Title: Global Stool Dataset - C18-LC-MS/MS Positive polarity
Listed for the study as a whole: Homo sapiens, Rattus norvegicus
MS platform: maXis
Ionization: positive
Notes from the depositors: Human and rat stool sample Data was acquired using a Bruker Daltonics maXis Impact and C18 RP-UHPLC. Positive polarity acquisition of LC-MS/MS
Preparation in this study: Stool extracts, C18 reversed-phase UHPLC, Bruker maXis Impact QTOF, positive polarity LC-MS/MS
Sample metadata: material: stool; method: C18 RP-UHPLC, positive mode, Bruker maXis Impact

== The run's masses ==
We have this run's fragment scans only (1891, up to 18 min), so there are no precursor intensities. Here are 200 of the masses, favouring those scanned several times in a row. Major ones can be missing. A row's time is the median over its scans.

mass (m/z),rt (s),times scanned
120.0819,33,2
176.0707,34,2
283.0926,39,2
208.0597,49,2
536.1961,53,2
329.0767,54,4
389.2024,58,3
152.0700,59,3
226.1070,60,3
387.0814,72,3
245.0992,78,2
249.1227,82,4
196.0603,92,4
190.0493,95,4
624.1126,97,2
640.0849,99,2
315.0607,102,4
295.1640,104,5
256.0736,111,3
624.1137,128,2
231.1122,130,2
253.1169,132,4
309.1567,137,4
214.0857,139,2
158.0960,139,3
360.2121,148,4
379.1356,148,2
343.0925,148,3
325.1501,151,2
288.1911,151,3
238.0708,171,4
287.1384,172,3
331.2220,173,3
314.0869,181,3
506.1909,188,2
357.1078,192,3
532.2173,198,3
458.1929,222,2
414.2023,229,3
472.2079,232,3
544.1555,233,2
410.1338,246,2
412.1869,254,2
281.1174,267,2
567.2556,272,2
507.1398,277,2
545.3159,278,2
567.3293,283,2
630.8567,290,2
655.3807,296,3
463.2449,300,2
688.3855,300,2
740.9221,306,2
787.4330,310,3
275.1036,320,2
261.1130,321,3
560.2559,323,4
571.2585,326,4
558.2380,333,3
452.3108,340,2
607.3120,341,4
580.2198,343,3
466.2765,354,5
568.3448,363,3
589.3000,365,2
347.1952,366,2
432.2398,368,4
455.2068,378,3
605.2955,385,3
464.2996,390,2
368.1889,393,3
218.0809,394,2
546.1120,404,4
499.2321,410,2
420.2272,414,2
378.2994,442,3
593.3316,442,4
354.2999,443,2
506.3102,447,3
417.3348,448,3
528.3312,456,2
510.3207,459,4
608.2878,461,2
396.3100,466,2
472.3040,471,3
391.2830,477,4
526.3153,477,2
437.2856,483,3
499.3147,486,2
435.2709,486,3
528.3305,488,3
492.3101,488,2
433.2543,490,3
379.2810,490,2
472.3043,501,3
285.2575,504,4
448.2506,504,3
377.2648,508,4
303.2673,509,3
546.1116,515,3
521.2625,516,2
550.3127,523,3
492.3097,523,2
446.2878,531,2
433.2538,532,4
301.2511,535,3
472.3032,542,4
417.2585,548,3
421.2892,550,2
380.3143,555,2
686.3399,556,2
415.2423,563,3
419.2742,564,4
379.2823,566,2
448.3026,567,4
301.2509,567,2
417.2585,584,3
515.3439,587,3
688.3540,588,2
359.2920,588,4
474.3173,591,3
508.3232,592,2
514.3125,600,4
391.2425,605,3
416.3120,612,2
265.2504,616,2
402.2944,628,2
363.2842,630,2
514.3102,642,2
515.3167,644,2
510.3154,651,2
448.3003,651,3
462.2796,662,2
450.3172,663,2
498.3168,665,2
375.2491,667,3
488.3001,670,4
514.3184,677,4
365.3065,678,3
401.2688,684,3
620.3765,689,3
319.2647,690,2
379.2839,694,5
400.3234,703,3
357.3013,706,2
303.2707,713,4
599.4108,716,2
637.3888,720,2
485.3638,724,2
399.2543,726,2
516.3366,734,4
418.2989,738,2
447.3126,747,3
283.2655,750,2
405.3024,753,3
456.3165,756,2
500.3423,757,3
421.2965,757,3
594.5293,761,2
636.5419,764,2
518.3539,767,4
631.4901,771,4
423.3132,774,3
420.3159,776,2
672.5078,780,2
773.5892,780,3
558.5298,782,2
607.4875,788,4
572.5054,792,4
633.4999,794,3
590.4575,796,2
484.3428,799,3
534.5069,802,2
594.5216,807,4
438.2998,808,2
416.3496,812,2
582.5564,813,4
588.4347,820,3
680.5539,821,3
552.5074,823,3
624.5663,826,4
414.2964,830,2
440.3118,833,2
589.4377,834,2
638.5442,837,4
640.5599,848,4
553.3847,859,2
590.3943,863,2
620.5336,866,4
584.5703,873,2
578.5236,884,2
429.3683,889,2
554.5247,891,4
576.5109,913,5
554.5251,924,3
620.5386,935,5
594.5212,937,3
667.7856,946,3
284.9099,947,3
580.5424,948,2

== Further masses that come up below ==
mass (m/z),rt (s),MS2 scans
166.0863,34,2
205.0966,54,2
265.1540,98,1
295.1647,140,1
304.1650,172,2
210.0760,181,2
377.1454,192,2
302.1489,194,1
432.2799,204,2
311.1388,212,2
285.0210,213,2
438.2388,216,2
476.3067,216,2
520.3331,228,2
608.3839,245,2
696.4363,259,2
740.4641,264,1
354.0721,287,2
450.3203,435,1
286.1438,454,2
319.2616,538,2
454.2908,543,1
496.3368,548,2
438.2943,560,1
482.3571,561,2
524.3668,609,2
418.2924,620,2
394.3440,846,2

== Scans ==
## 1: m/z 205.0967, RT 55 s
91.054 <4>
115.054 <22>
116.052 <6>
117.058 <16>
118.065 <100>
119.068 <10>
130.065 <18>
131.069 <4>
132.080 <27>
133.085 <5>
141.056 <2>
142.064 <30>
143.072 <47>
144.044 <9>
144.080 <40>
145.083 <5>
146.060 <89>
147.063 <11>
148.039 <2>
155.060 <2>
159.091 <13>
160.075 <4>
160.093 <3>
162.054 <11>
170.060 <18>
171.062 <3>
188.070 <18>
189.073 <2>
[M+H]+, C11H12N2O2, NC(Cc1c[nH]c2ccccc12)C(=O)O, Tryptophan [level 2].
Fragment ions:
91.054: C7H7+
115.054: C9H7+ (C2H6N2O2 lost)
117.058: C8H7N+•
118.065: C8H8N+ (piece *c1c[nH]c2ccccc12)
130.065: C9H8N+ indolylmethyl (quinolinium)
132.080: C9H10N+ (piece *Cc1c[nH]c2ccccc12)
142.064: C10H8N+ (CH5NO2 lost)
143.072: C10H9N+•
144.080: C10H10N+ (CH3NO2 lost)
146.060: C9H8NO+ (C2H5NO lost)
159.091: C10H11N2+ tryptophan immonium
170.060: C11H8NO+ (H2O + NH3 lost)
188.070: C11H10NO2+ (NH3 lost)

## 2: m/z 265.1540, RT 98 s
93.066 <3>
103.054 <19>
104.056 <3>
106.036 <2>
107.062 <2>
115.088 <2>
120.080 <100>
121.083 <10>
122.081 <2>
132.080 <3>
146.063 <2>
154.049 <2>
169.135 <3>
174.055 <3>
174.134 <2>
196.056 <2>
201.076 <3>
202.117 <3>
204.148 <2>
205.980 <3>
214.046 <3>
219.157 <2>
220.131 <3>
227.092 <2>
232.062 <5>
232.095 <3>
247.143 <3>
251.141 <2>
Tentatively Phenylalanylvaline, CC(C)C(NC(=O)C(N)Cc1ccccc1)C(=O)O or a related isomer (C14H20N2O3, [M+H]+). (p = 0.63).
Fragment ions:
103.054: C8H7+
120.080: C8H10N+

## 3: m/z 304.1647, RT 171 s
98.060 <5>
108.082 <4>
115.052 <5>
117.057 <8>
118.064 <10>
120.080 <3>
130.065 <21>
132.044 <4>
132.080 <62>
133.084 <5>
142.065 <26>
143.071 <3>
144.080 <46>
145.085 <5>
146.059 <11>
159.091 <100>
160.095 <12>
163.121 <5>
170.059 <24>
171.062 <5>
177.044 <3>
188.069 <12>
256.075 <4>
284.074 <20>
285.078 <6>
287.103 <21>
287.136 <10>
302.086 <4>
Likely tryptophylvaline, CC(C)C(NC(=O)C(N)Cc1c[nH]c2ccccc12)C(=O)O or a close isomer (C16H21N3O3, [M+H]+). (p = 0.70).
Fragment ions:
98.060: C5H8NO+
118.064: C8H8N+
130.065: C9H8N+
132.080: C9H10N+
142.065: C10H8N+
144.080: C10H10N+
146.059: C9H8NO+
159.091: C10H11N2+
163.121: C10H15N2+
170.059: C11H8NO+
188.069: C11H10NO2+
287.136: C16H19N2O3+ (NH3 lost)

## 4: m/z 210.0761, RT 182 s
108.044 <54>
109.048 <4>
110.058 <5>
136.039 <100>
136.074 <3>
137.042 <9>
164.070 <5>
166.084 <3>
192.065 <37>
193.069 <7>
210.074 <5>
[M+H]+ of C10H11NO4, probably 2-hydroxy-5-(propanoylamino)benzoic acid, CCC(=O)Nc1ccc(O)c(C(=O)O)c1. (p = 0.79). Likely class: Benzene and substituted derivatives.
Fragment ions:
108.044: C6H6NO+
136.039: C7H6NO2+ (C3H6O2 lost)
164.070: C9H10NO2+ (CH2O2 lost)
192.065: C10H10NO3+ (H2O lost)
210.074: C10H12NO4+ (precursor)
Structure candidates for C10H11NO4 [M+H]+, most likely first:
0.79 2-hydroxy-5-(propanoylamino)benzoic acid, CCC(=O)Nc1ccc(O)c(C(=O)O)c1
0.21 not listed

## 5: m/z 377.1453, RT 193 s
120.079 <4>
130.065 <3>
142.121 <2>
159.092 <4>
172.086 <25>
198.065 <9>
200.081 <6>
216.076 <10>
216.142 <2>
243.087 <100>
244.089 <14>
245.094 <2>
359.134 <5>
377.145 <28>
Riboflavin, Cc1cc2nc3c(=O)[nH]c(=O)nc-3n(CC(O)C(O)C(O)CO)c2cc1C; C17H20N4O6, [M+H]+. No standard was run. (p = 0.93).
Fragment ions:
172.086: C10H10N3+
198.065: C11H8N3O+
200.081: C11H10N3O+
216.076: C11H10N3O2+
243.087: C12H11N4O2+ (piece *n1c2nc(=O)[nH]c(=O)c-2nc2cc(C)c(C)cc21)
359.134: C17H19N4O5+ (H2O lost)
377.145: C17H21N4O6+ (precursor)
Structure candidates for C17H20N4O6 [M+H]+, most likely first:
0.93 Riboflavin, Cc1cc2nc3c(=O)[nH]c(=O)nc-3n(CC(O)C(O)C(O)CO)c2cc1C
0.07 not listed

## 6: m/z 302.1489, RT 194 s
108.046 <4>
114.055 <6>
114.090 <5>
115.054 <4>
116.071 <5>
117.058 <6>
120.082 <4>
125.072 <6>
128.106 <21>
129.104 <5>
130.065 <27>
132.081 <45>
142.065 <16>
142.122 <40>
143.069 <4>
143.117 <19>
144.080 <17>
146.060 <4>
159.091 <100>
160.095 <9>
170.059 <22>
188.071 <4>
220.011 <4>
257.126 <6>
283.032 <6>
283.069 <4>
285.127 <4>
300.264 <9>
Likely trp-pro, NC(Cc1c[nH]c2ccccc12)C(=O)N1CCCC1C(=O)O or a close isomer (C16H19N3O3, [M+H]+). (p = 0.80). Likely class: Carboxylic acids and derivatives.
Fragment ions:
114.055: C5H8NO2+
114.090: C6H12NO+
116.071: C5H10NO2+
128.106: C7H14NO+
130.065: C9H8N+
132.081: C9H10N+
142.065: C10H8N+
142.122: C8H16NO+
143.117: C7H15N2O+
144.080: C10H10N+
159.091: C10H11N2+
170.059: C11H8NO+
257.126: C15H17N2O2+ (CH3NO lost)

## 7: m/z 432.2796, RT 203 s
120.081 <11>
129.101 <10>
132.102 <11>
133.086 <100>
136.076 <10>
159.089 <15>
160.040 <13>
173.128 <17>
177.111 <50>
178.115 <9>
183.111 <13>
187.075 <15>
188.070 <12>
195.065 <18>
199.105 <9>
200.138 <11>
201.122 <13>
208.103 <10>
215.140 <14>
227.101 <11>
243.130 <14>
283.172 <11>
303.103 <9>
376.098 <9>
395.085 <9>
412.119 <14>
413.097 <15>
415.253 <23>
[M+NH4]+ of C18H38O10; best candidate, uncertain: Nonaethylene glycol, OCCOCCOCCOCCOCCOCCOCCOCCOCCO. This scan alone may not settle the call. (p = 0.59).
Fragment ions:
133.086: C6H13O3+
177.111: C8H17O4+
187.075: C12H11O2+
188.070: C11H10NO2+
195.065: C10H11O4+
415.253: C18H39O10+ (NH3 lost)
Structure candidates for C18H38O10 [M+NH4]+, most likely first:
0.59 Nonaethylene glycol, OCCOCCOCCOCCOCCOCCOCCOCCOCCO
0.41 not listed

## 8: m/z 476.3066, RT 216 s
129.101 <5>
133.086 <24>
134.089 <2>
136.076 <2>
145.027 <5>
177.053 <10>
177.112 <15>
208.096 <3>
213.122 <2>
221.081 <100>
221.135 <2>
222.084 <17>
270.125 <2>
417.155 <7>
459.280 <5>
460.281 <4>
[M+NH4]+ of C20H42O11; best candidate, uncertain: decaethylene glycol, OCCOCCOCCOCCOCCOCCOCCOCCOCCOCCO. (p = 0.66).
Fragment ions:
133.086: C6H13O3+
145.027: C9H5O2+
177.053: C10H9O3+
177.112: C8H17O4+
221.081: C12H13O4+
459.280: C20H43O11+ (NH3 lost)
Structure candidates for C20H42O11 [M+NH4]+, most likely first:
0.66 decaethylene glycol, OCCOCCOCCOCCOCCOCCOCCOCCOCCOCCO
0.03 CCOC(O)COCCOCCOCCOCCOCCOCCOCCOCCO
0.31 not listed

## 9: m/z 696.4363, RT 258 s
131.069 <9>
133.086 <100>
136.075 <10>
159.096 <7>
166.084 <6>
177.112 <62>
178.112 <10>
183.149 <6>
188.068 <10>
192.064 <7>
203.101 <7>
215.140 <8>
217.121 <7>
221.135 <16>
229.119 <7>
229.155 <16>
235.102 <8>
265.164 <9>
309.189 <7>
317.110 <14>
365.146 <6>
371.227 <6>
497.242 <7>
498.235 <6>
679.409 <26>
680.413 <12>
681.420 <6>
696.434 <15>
[M+NH4]+ of C30H62O16, probably HO-PEG15-OH, OCCOCCOCCOCCOCCOCCOCCOCCOCCOCCOCCOCCOCCOCCOCCO. (p = 0.83).
Fragment ions:
131.069: C6H11O3+
133.086: C6H13O3+ (piece *CCOCCOCCO)
166.084: C9H12NO2+
177.112: C8H17O4+ (piece *CCOCCOCCOCCO)
192.064: C10H10NO3+
217.121: C14H17O2+
265.164: C12H25O6+ (piece *CCOCCOCCOCCOCCOCCO)
309.189: C14H29O7+ (piece *CCOCCOCCOCCOCCOCCOCCO)
317.110: C13H19NO8+•
371.227: C16H35O9+ (piece *OCCOCCOCCOCCOCCOCCOCCOCCO)
679.409: C30H63O16+ (NH3 lost)
696.434: C30H66NO16+ (precursor)
Structure candidates for C30H62O16 [M+NH4]+, most likely first:
0.83 HO-PEG15-OH, OCCOCCOCCOCCOCCOCCOCCOCCOCCOCCOCCOCCOCCOCCOCCO
0.17 not listed

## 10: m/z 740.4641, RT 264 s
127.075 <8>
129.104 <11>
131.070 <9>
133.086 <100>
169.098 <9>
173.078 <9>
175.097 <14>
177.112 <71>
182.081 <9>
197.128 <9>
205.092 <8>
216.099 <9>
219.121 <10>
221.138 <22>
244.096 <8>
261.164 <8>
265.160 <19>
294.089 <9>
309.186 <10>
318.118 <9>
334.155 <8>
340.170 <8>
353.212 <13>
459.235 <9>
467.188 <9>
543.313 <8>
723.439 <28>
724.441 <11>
[M+NH4]+ of C32H66O17, probably HO-PEG16-OH, OCCOCCOCCOCCOCCOCCOCCOCCOCCOCCOCCOCCOCCOCCOCCOCCO. (p = 0.83).
Fragment ions:
127.075: C7H11O2+
131.070: C6H11O3+
133.086: C6H13O3+ (piece *CCOCCOCCO)
175.097: C8H15O4+
177.112: C8H17O4+ (piece *CCOCCOCCOCCO)
182.081: C9H12NO3+
219.121: C10H19O5+
221.138: C10H21O5+ (piece *CCOCCOCCOCCOCCO)
244.096: C14H14NO3+
261.164: C20H21+
318.118: C13H20NO8+
353.212: C26H27N+•
723.439: C32H67O17+ (NH3 lost)
Structure candidates for C32H66O17 [M+NH4]+, most likely first:
0.83 HO-PEG16-OH, OCCOCCOCCOCCOCCOCCOCCOCCOCCOCCOCCOCCOCCOCCOCCOCCO
0.17 not listed

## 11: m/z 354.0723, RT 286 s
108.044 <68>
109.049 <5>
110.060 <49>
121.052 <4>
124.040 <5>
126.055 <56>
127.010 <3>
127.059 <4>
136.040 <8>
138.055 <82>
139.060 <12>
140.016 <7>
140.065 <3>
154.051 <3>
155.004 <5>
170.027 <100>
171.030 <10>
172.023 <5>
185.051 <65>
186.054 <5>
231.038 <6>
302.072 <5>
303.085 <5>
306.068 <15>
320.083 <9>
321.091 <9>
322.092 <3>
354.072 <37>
C15H13F2N3O3S, seen as [M+H]+. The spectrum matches 4'-O-Demethyl pantoprazole sulfide, c1c[nH]c(CSc2nc3ccc(OC(F)F)cc3[nH]2)c(OC)c1=O (MSI level 2).
Fragment ions:
124.040: C3H7FNO3+
136.040: C4H7FNO3+
185.051: C8H7F2N2O+ (piece *c1nc2ccc(OC(F)F)cc2[nH]1)
302.072: C15H10F2N3O2+
306.068: C14H10F2N3O3+ (CH4S lost)
320.083: C15H12F2N3O3+ (H2S lost)
354.072: C15H14F2N3O3S+ (precursor)

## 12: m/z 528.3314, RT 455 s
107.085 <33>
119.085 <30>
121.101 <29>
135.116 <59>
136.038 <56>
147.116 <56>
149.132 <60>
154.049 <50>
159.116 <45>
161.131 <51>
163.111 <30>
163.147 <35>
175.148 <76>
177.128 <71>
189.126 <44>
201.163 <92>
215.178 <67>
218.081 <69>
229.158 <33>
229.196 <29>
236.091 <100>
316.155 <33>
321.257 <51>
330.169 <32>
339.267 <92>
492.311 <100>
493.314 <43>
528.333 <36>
Tentatively CC(CCC(=O)Nc1ccc(O)c(C(=O)O)c1)C1CCC2C3C(O)CC4CC(O)CCC4(C)C3CCC12C or a related isomer (C31H45NO6, [M+H]+). (p = 0.51).
Fragment ions:
107.085: C8H11+
119.085: C9H11+
121.101: C9H13+
135.116: C10H15+
136.038: C7H6NO2+
147.116: C11H15+
149.132: C11H17+
154.049: C7H8NO3+
159.116: C12H15+
161.131: C12H17+
163.111: C11H15O+
163.147: C12H19+
175.148: C13H19+
177.128: C12H17O+
189.126: C13H17O+
201.163: C15H21+
215.178: C16H23+
218.081: C12H12NO3+
229.158: C16H21O+
236.091: C12H14NO4+
321.257: C24H33+
330.169: C19H24NO4+
339.267: C24H35O+
492.311: C31H42NO4+ (2 H2O lost)
528.333: C31H46NO6+ (precursor)
Structure candidates for C31H45NO6 [M+H]+, most likely first:
0.27 CC(CCC(=O)Nc1ccc(O)c(C(=O)O)c1)C1CCC2C3C(O)CC4CC(O)CCC4(C)C3CCC12C
0.73 not listed

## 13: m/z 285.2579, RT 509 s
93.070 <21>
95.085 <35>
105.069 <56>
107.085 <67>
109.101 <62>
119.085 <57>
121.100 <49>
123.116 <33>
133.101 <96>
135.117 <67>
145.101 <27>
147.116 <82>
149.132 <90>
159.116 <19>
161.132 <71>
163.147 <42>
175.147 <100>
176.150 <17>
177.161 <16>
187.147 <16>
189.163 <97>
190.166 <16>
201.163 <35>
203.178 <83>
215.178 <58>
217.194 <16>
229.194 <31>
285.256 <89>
Likely pregnanediol, CC(O)C1CCC2C3CCC4CC(O)CCC4(C)C3CCC12C or a close isomer (C21H36O2, [M+H-2H2O]+). (p = 0.71).
Fragment ions:
93.070: C7H9+
95.085: C7H11+
105.069: C8H9+
107.085: C8H11+
109.101: C8H13+
119.085: C9H11+
121.100: C9H13+
123.116: C9H15+
133.101: C10H13+
135.117: C10H15+
145.101: C11H13+
147.116: C11H15+
149.132: C11H17+
159.116: C12H15+
161.132: C12H17+
163.147: C12H19+
175.147: C13H19+
187.147: C14H19+ (C7H14 lost)
189.163: C14H21+ (C7H12 lost)
201.163: C15H21+ (C6H12 lost)
203.178: C15H23+ (C6H10 lost)
215.178: C16H23+ (C5H10 lost)
217.194: C16H25+ (C5H8 lost)
229.194: C17H25+ (C4H8 lost)
285.256: C21H33+ (precursor)
Structure candidates for C21H36O2 [M+H-2H2O]+, most likely first:
0.39 pregnanediol, CC(O)C1CCC2C3CCC4CC(O)CCC4(C)C3CCC12C
0.61 not listed

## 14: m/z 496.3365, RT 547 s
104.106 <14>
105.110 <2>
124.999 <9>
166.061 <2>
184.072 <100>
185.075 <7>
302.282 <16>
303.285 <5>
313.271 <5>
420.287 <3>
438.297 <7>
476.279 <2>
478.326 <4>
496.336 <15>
LPC 16:0, C24H50NO7P, [M+H]+; lysophosphatidylcholine by its class-specific fragments.
Fragment ions:
104.106: C5H14NO+
124.999: C2H6O4P+
184.072: C5H15NO4P+
302.282: C21H36N+
313.271: C19H37O3+
438.297: C21H45NO6P+ (C3H6O lost)
496.336: C24H51NO7P+ (precursor)

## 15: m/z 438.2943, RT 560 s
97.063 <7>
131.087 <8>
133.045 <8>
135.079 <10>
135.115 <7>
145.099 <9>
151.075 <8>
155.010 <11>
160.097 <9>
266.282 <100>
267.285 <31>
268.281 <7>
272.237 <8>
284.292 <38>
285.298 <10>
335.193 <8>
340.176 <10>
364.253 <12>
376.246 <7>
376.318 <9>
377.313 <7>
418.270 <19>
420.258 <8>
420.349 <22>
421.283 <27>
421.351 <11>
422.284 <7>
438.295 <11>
Tentatively the lipid LPE O-16:1 (C21H44NO6P, [M+H]+). (p = 0.58).
Fragment ions:
145.099: C11H13+
151.075: C9H11O2+
155.010: C3H8O5P+
160.097: C7H14NO3+
266.282: C18H36N+
272.237: C19H30N+
284.292: C18H38NO+
438.295: C21H45NO6P+ (precursor)

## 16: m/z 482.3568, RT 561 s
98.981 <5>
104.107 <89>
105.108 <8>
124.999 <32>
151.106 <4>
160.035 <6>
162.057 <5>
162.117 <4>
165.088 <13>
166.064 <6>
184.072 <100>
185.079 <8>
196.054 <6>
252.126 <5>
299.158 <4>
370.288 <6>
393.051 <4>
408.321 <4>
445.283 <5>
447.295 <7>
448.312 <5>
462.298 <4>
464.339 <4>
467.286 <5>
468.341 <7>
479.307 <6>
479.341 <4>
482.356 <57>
Likely the lipid LPC O-16:0 (C24H52NO6P, [M+H]+). (p = 0.72).
Fragment ions:
104.107: C5H14NO+
124.999: C2H6O4P+
160.035: C2H11NO5P+
184.072: C5H15NO4P+
408.321: C21H47NO4P+ (C3H6O2 lost)
468.341: C23H51NO6P+ (CH2 lost)
482.356: C24H53NO6P+ (precursor)

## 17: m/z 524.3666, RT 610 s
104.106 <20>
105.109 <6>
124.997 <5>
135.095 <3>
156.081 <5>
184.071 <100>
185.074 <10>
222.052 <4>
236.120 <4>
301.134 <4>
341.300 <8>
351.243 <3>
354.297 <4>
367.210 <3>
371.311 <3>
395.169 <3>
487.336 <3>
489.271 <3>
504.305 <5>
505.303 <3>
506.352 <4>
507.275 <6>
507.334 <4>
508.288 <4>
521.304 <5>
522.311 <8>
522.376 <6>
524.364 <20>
Fragments are those of a lysophosphatidylcholine. Mass fits LPC 18:0, C26H54NO7P, as [M+H]+.
Fragment ions:
104.106: C5H14NO+
156.081: C11H10N+
184.071: C5H15NO4P+
524.364: C26H55NO7P+ (precursor)

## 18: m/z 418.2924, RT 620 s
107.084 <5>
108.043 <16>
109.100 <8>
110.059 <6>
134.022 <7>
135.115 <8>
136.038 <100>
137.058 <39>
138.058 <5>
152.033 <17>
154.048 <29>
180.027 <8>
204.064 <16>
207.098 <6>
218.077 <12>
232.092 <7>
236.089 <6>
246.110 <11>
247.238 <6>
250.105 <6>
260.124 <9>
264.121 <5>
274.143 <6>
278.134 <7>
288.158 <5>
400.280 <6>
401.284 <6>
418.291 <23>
Likely the lipid FA 18:1 amide of 5-aminosalicylic acid (C25H39NO4, [M+H]+). (p = 0.70).
Fragment ions:
107.084: C8H11+
108.043: C6H6NO+
109.100: C8H13+
110.059: C6H8NO+
136.038: C7H6NO2+
152.033: C7H6NO3+
154.048: C7H8NO3+
180.027: C8H6NO4+
204.064: C11H10NO3+
246.110: C14H16NO3+
250.105: C13H16NO4+
264.121: C14H18NO4+
274.143: C16H20NO3+
288.158: C17H22NO3+
400.280: C25H38NO3+ (H2O lost)
418.291: C25H40NO4+ (precursor)

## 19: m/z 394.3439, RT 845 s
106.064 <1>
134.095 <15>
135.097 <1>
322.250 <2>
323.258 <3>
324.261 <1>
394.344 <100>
[M+H]+ of C28H43N, probably DODPA, CC(C)(C)CC(C)(C)c1ccc(Nc2ccc(C(C)(C)CC(C)(C)C)cc2)cc1. (p = 0.71).
Fragment ions:
106.064: C7H8N+
134.095: C9H12N+
322.250: C23H32N+ (piece *C(C)(C)c1ccc(Nc2ccc(C(C)(C)CC(C)(C)C)cc2)cc1)
323.258: C23H33N+•
394.344: C28H44N+ (precursor)
Structure candidates for C28H43N [M+H]+, most likely first:
0.71 DODPA, CC(C)(C)CC(C)(C)c1ccc(Nc2ccc(C(C)(C)CC(C)(C)C)cc2)cc1
0.12 CCCCCC(C)(C)c1ccc(Nc2ccc(C(C)(C)CCCCC)cc2)cc1
0.04 CCC(C)(C)C(C)(C)c1ccc(Nc2ccc(C(C)(C)C(C)(C)CC)cc2)cc1
0.13 not listed

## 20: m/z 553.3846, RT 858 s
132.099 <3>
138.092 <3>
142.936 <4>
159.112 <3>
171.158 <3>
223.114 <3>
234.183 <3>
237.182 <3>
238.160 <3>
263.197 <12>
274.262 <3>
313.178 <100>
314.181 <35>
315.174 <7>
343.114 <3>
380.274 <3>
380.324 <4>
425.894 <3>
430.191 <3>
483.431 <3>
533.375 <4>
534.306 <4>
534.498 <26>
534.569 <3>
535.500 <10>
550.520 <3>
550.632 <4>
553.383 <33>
Tentatively vitamin e succinate, Cc1c(C)c2c(c(C)c1OC(=O)CCC(=O)O)CCC(C)(CCCC(C)CCCC(C)CCCC(C)C)O2 or a related isomer (C33H54O5, [M+Na]+). (p = 0.58). Likely class: Prenol lipids.
Fragment ions:
263.197: C15H28NaO2+
553.383: C33H54NaO5+ (precursor)

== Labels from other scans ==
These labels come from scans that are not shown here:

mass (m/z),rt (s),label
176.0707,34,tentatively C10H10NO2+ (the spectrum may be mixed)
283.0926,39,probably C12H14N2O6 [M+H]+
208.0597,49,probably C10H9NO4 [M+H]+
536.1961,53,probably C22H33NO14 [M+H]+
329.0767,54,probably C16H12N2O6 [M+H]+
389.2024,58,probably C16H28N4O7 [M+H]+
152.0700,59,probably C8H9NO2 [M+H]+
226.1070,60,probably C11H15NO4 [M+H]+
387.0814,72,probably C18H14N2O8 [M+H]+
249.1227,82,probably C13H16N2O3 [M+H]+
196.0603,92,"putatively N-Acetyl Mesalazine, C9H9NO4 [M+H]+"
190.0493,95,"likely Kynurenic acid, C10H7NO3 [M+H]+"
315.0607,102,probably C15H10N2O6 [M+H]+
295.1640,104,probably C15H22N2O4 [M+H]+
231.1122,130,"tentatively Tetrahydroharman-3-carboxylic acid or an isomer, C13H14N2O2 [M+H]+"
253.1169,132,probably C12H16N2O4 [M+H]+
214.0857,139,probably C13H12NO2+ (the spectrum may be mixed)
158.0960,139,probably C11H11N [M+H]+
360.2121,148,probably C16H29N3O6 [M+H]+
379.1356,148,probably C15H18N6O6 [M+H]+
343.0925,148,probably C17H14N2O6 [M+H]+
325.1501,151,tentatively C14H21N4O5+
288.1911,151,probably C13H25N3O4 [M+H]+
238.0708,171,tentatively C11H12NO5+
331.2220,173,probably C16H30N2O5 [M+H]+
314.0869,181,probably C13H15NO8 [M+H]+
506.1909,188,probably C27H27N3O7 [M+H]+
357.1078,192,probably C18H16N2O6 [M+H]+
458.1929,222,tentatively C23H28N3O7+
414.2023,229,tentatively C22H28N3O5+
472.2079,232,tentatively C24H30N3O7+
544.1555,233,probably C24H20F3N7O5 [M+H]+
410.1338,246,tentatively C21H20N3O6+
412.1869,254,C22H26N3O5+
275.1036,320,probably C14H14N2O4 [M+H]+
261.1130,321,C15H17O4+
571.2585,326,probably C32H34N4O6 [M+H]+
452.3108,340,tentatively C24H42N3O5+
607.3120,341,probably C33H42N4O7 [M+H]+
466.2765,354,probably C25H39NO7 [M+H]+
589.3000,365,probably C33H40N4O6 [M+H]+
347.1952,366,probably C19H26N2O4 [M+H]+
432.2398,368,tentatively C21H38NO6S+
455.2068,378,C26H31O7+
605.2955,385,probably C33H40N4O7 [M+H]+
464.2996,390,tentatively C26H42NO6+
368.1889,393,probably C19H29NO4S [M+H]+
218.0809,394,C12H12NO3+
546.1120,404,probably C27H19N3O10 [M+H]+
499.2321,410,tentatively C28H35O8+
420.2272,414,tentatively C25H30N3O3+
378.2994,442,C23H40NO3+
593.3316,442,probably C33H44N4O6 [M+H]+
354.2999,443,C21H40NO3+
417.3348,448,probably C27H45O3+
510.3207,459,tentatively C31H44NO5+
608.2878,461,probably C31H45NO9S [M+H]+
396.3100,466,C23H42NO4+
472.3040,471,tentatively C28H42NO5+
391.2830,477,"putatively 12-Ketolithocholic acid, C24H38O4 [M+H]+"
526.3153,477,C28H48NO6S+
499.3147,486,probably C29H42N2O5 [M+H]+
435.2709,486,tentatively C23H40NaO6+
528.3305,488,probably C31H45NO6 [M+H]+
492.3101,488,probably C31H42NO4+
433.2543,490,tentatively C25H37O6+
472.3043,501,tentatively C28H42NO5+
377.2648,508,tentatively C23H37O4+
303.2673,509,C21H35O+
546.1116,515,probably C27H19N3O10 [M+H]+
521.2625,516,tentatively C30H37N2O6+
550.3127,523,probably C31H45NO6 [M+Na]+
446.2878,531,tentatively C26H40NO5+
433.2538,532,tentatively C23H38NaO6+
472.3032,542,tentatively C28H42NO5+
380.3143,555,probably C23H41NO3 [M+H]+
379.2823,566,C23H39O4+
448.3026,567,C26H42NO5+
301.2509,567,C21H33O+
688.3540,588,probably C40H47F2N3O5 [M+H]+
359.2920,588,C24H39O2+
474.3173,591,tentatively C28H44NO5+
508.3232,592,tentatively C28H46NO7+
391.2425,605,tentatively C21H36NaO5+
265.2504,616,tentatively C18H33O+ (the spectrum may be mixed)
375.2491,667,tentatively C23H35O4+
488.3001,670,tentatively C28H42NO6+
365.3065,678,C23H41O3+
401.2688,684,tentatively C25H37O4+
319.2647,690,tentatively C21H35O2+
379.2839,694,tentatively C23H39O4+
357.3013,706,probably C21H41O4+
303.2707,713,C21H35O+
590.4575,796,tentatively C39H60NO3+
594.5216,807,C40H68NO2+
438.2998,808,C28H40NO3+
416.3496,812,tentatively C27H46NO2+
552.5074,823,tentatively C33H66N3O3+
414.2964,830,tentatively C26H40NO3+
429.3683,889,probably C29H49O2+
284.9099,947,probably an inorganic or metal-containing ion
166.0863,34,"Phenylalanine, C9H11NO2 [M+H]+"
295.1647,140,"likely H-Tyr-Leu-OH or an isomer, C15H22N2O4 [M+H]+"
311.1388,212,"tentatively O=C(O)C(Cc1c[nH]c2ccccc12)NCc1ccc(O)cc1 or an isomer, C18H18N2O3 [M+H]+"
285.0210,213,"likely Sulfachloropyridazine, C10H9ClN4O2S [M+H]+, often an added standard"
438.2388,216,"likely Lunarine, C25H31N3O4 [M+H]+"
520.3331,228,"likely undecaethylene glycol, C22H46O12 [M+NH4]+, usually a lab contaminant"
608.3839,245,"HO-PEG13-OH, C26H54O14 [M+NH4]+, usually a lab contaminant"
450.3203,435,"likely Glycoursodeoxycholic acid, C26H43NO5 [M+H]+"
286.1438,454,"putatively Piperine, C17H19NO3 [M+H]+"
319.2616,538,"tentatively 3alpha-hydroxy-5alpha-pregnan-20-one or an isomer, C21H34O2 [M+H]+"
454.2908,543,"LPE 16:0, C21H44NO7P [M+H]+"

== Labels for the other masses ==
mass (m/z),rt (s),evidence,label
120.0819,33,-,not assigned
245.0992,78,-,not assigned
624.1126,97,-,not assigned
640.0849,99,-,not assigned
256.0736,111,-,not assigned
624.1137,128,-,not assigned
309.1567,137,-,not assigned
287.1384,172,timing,probably [M+H-NH3]+ of the molecule that gives 304.1650 (likely tryptophylvaline or an isomer)
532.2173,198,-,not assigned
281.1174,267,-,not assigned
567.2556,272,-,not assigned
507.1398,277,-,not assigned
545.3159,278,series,"probably an ethoxylated polymer, in a series 44.026 Da apart in neutral mass"
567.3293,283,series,"probably an ethoxylated polymer, in a series 44.026 Da apart in neutral mass"
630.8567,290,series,"probably an ethoxylated polymer, in a series 44.026 Da apart in neutral mass"
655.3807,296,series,"probably an ethoxylated polymer, in a series 44.026 Da apart in neutral mass"
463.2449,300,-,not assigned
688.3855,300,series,"probably an ethoxylated polymer, in a series 44.026 Da apart in neutral mass"
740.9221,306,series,"probably an ethoxylated polymer, in a series 44.026 Da apart in neutral mass"
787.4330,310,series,"probably an ethoxylated polymer, in a series 44.026 Da apart in neutral mass"
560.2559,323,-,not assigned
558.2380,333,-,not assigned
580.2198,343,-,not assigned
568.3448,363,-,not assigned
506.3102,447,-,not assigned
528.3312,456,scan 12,"tentatively CC(CCC(=O)Nc1ccc(O)c(C(=O)O)c1)C1CCC2C3C(O)CC4CC(O)CCC4(C)C3CCC12C or an isomer, C31H45NO6 [M+H]+"
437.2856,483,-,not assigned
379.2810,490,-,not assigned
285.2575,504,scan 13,"likely pregnanediol or an isomer, C21H36O2 [M+H-2H2O]+"
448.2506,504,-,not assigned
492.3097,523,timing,probably [M+H-2H2O]+ of the molecule that gives 550.3127 (C31H45NO6)
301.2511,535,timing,probably [M+H-H2O]+ of the molecule that gives 319.2616 (tentatively 3alpha-hydroxy-5alpha-pregnan-20-one or an isomer)
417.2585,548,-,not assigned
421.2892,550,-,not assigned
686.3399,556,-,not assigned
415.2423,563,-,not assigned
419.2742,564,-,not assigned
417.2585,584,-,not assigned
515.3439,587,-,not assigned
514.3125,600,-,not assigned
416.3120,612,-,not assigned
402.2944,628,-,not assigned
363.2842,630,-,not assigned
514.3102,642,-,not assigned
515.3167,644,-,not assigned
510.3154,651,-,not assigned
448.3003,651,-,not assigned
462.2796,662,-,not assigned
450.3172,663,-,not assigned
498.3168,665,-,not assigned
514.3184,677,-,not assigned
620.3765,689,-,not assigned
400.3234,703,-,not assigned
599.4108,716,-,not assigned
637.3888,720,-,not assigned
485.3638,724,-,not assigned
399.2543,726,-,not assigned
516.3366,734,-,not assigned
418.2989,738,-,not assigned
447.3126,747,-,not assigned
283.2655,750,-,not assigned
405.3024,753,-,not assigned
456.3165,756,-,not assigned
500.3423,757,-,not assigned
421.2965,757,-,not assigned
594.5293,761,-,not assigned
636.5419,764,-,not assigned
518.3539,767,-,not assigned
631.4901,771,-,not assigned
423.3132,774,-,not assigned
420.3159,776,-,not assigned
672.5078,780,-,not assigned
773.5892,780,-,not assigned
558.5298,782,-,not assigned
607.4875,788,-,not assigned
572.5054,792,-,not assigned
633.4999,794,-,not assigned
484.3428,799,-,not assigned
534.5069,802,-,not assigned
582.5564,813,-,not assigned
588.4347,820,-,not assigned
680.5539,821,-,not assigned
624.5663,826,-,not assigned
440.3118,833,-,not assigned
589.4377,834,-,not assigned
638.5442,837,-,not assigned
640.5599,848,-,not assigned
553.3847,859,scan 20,"tentatively vitamin e succinate or an isomer, C33H54O5 [M+Na]+"
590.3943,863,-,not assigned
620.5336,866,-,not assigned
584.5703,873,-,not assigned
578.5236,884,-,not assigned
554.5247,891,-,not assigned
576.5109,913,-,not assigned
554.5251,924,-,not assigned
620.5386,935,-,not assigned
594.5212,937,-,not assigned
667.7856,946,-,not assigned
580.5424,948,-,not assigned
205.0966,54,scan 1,"putatively Tryptophan, C11H12N2O2 [M+H]+"
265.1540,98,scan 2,"tentatively Phenylalanylvaline or an isomer, C14H20N2O3 [M+H]+"
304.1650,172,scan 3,"likely tryptophylvaline or an isomer, C16H21N3O3 [M+H]+"
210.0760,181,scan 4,"likely 2-hydroxy-5-(propanoylamino)benzoic acid, C10H11NO4 [M+H]+"
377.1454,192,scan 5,"Riboflavin, C17H20N4O6 [M+H]+"
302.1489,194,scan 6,"likely trp-pro or an isomer, C16H19N3O3 [M+H]+"
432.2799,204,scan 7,"tentatively Nonaethylene glycol, C18H38O10 [M+NH4]+, usually a lab contaminant"
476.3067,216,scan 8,"tentatively decaethylene glycol, C20H42O11 [M+NH4]+, usually a lab contaminant"
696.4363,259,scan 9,"likely HO-PEG15-OH, C30H62O16 [M+NH4]+, usually a lab contaminant"
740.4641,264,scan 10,"likely HO-PEG16-OH, C32H66O17 [M+NH4]+, usually a lab contaminant"
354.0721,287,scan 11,"putatively 4'-O-Demethyl pantoprazole sulfide, C15H13F2N3O3S [M+H]+"
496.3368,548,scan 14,"LPC 16:0, C24H50NO7P [M+H]+"
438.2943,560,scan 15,"tentatively LPE O-16:1, C21H44NO6P [M+H]+"
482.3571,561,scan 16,"likely LPC O-16:0, C24H52NO6P [M+H]+"
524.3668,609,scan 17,"LPC 18:0, C26H54NO7P [M+H]+"
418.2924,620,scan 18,"likely FA 18:1 amide of 5-aminosalicylic acid, C25H39NO4 [M+H]+"
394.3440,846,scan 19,"likely DODPA, C28H43N [M+H]+, usually a lab contaminant"

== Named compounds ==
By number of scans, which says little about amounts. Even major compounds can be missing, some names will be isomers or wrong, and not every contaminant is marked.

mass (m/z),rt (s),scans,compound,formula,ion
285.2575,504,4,likely pregnanediol or an isomer,C21H36O2,[M+H-2H2O]+
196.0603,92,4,putatively N-Acetyl Mesalazine,C9H9NO4,[M+H]+
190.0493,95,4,likely Kynurenic acid,C10H7NO3,[M+H]+
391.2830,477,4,putatively 12-Ketolithocholic acid,C24H38O4,[M+H]+
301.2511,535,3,tentatively 3alpha-hydroxy-5alpha-pregnan-20-one or an isomer,C21H34O2,probably [M+H-H2O]+
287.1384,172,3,likely tryptophylvaline or an isomer,C16H21N3O3,probably [M+H-NH3]+
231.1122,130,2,tentatively Tetrahydroharman-3-carboxylic acid or an isomer,C13H14N2O2,[M+H]+
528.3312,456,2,tentatively CC(CCC(=O)Nc1ccc(O)c(C(=O)O)c1)C1CCC2C3C(O)CC4CC(O)CCC4(C)C3CCC12C or an isomer,C31H45NO6,[M+H]+
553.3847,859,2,tentatively vitamin e succinate or an isomer,C33H54O5,[M+Na]+
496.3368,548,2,LPC 16:0,C24H50NO7P,[M+H]+
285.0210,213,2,"likely Sulfachloropyridazine, often an added standard",C10H9ClN4O2S,[M+H]+
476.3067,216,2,"tentatively decaethylene glycol, usually a lab contaminant",C20H42O11,[M+NH4]+
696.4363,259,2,"likely HO-PEG15-OH, usually a lab contaminant",C30H62O16,[M+NH4]+
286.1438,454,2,putatively Piperine,C17H19NO3,[M+H]+
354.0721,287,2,putatively 4'-O-Demethyl pantoprazole sulfide,C15H13F2N3O3S,[M+H]+
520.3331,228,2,"likely undecaethylene glycol, usually a lab contaminant",C22H46O12,[M+NH4]+
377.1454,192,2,Riboflavin,C17H20N4O6,[M+H]+
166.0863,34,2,Phenylalanine,C9H11NO2,[M+H]+
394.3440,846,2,"likely DODPA, usually a lab contaminant",C28H43N,[M+H]+
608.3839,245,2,"HO-PEG13-OH, usually a lab contaminant",C26H54O14,[M+NH4]+
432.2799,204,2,"tentatively Nonaethylene glycol, usually a lab contaminant",C18H38O10,[M+NH4]+
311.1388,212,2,tentatively O=C(O)C(Cc1c[nH]c2ccccc12)NCc1ccc(O)cc1 or an isomer,C18H18N2O3,[M+H]+
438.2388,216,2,likely Lunarine,C25H31N3O4,[M+H]+
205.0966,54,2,putatively Tryptophan,C11H12N2O2,[M+H]+
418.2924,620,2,likely FA 18:1 amide of 5-aminosalicylic acid,C25H39NO4,[M+H]+
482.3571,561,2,likely LPC O-16:0,C24H52NO6P,[M+H]+
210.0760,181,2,likely 2-hydroxy-5-(propanoylamino)benzoic acid,C10H11NO4,[M+H]+
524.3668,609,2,LPC 18:0,C26H54NO7P,[M+H]+
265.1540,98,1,tentatively Phenylalanylvaline or an isomer,C14H20N2O3,[M+H]+
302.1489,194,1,likely trp-pro or an isomer,C16H19N3O3,[M+H]+
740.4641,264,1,"likely HO-PEG16-OH, usually a lab contaminant",C32H66O17,[M+NH4]+
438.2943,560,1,tentatively LPE O-16:1,C21H44NO6P,[M+H]+
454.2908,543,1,LPE 16:0,C21H44NO7P,[M+H]+
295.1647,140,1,likely H-Tyr-Leu-OH or an isomer,C15H22N2O4,[M+H]+
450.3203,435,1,likely Glycoursodeoxycholic acid,C26H43NO5,[M+H]+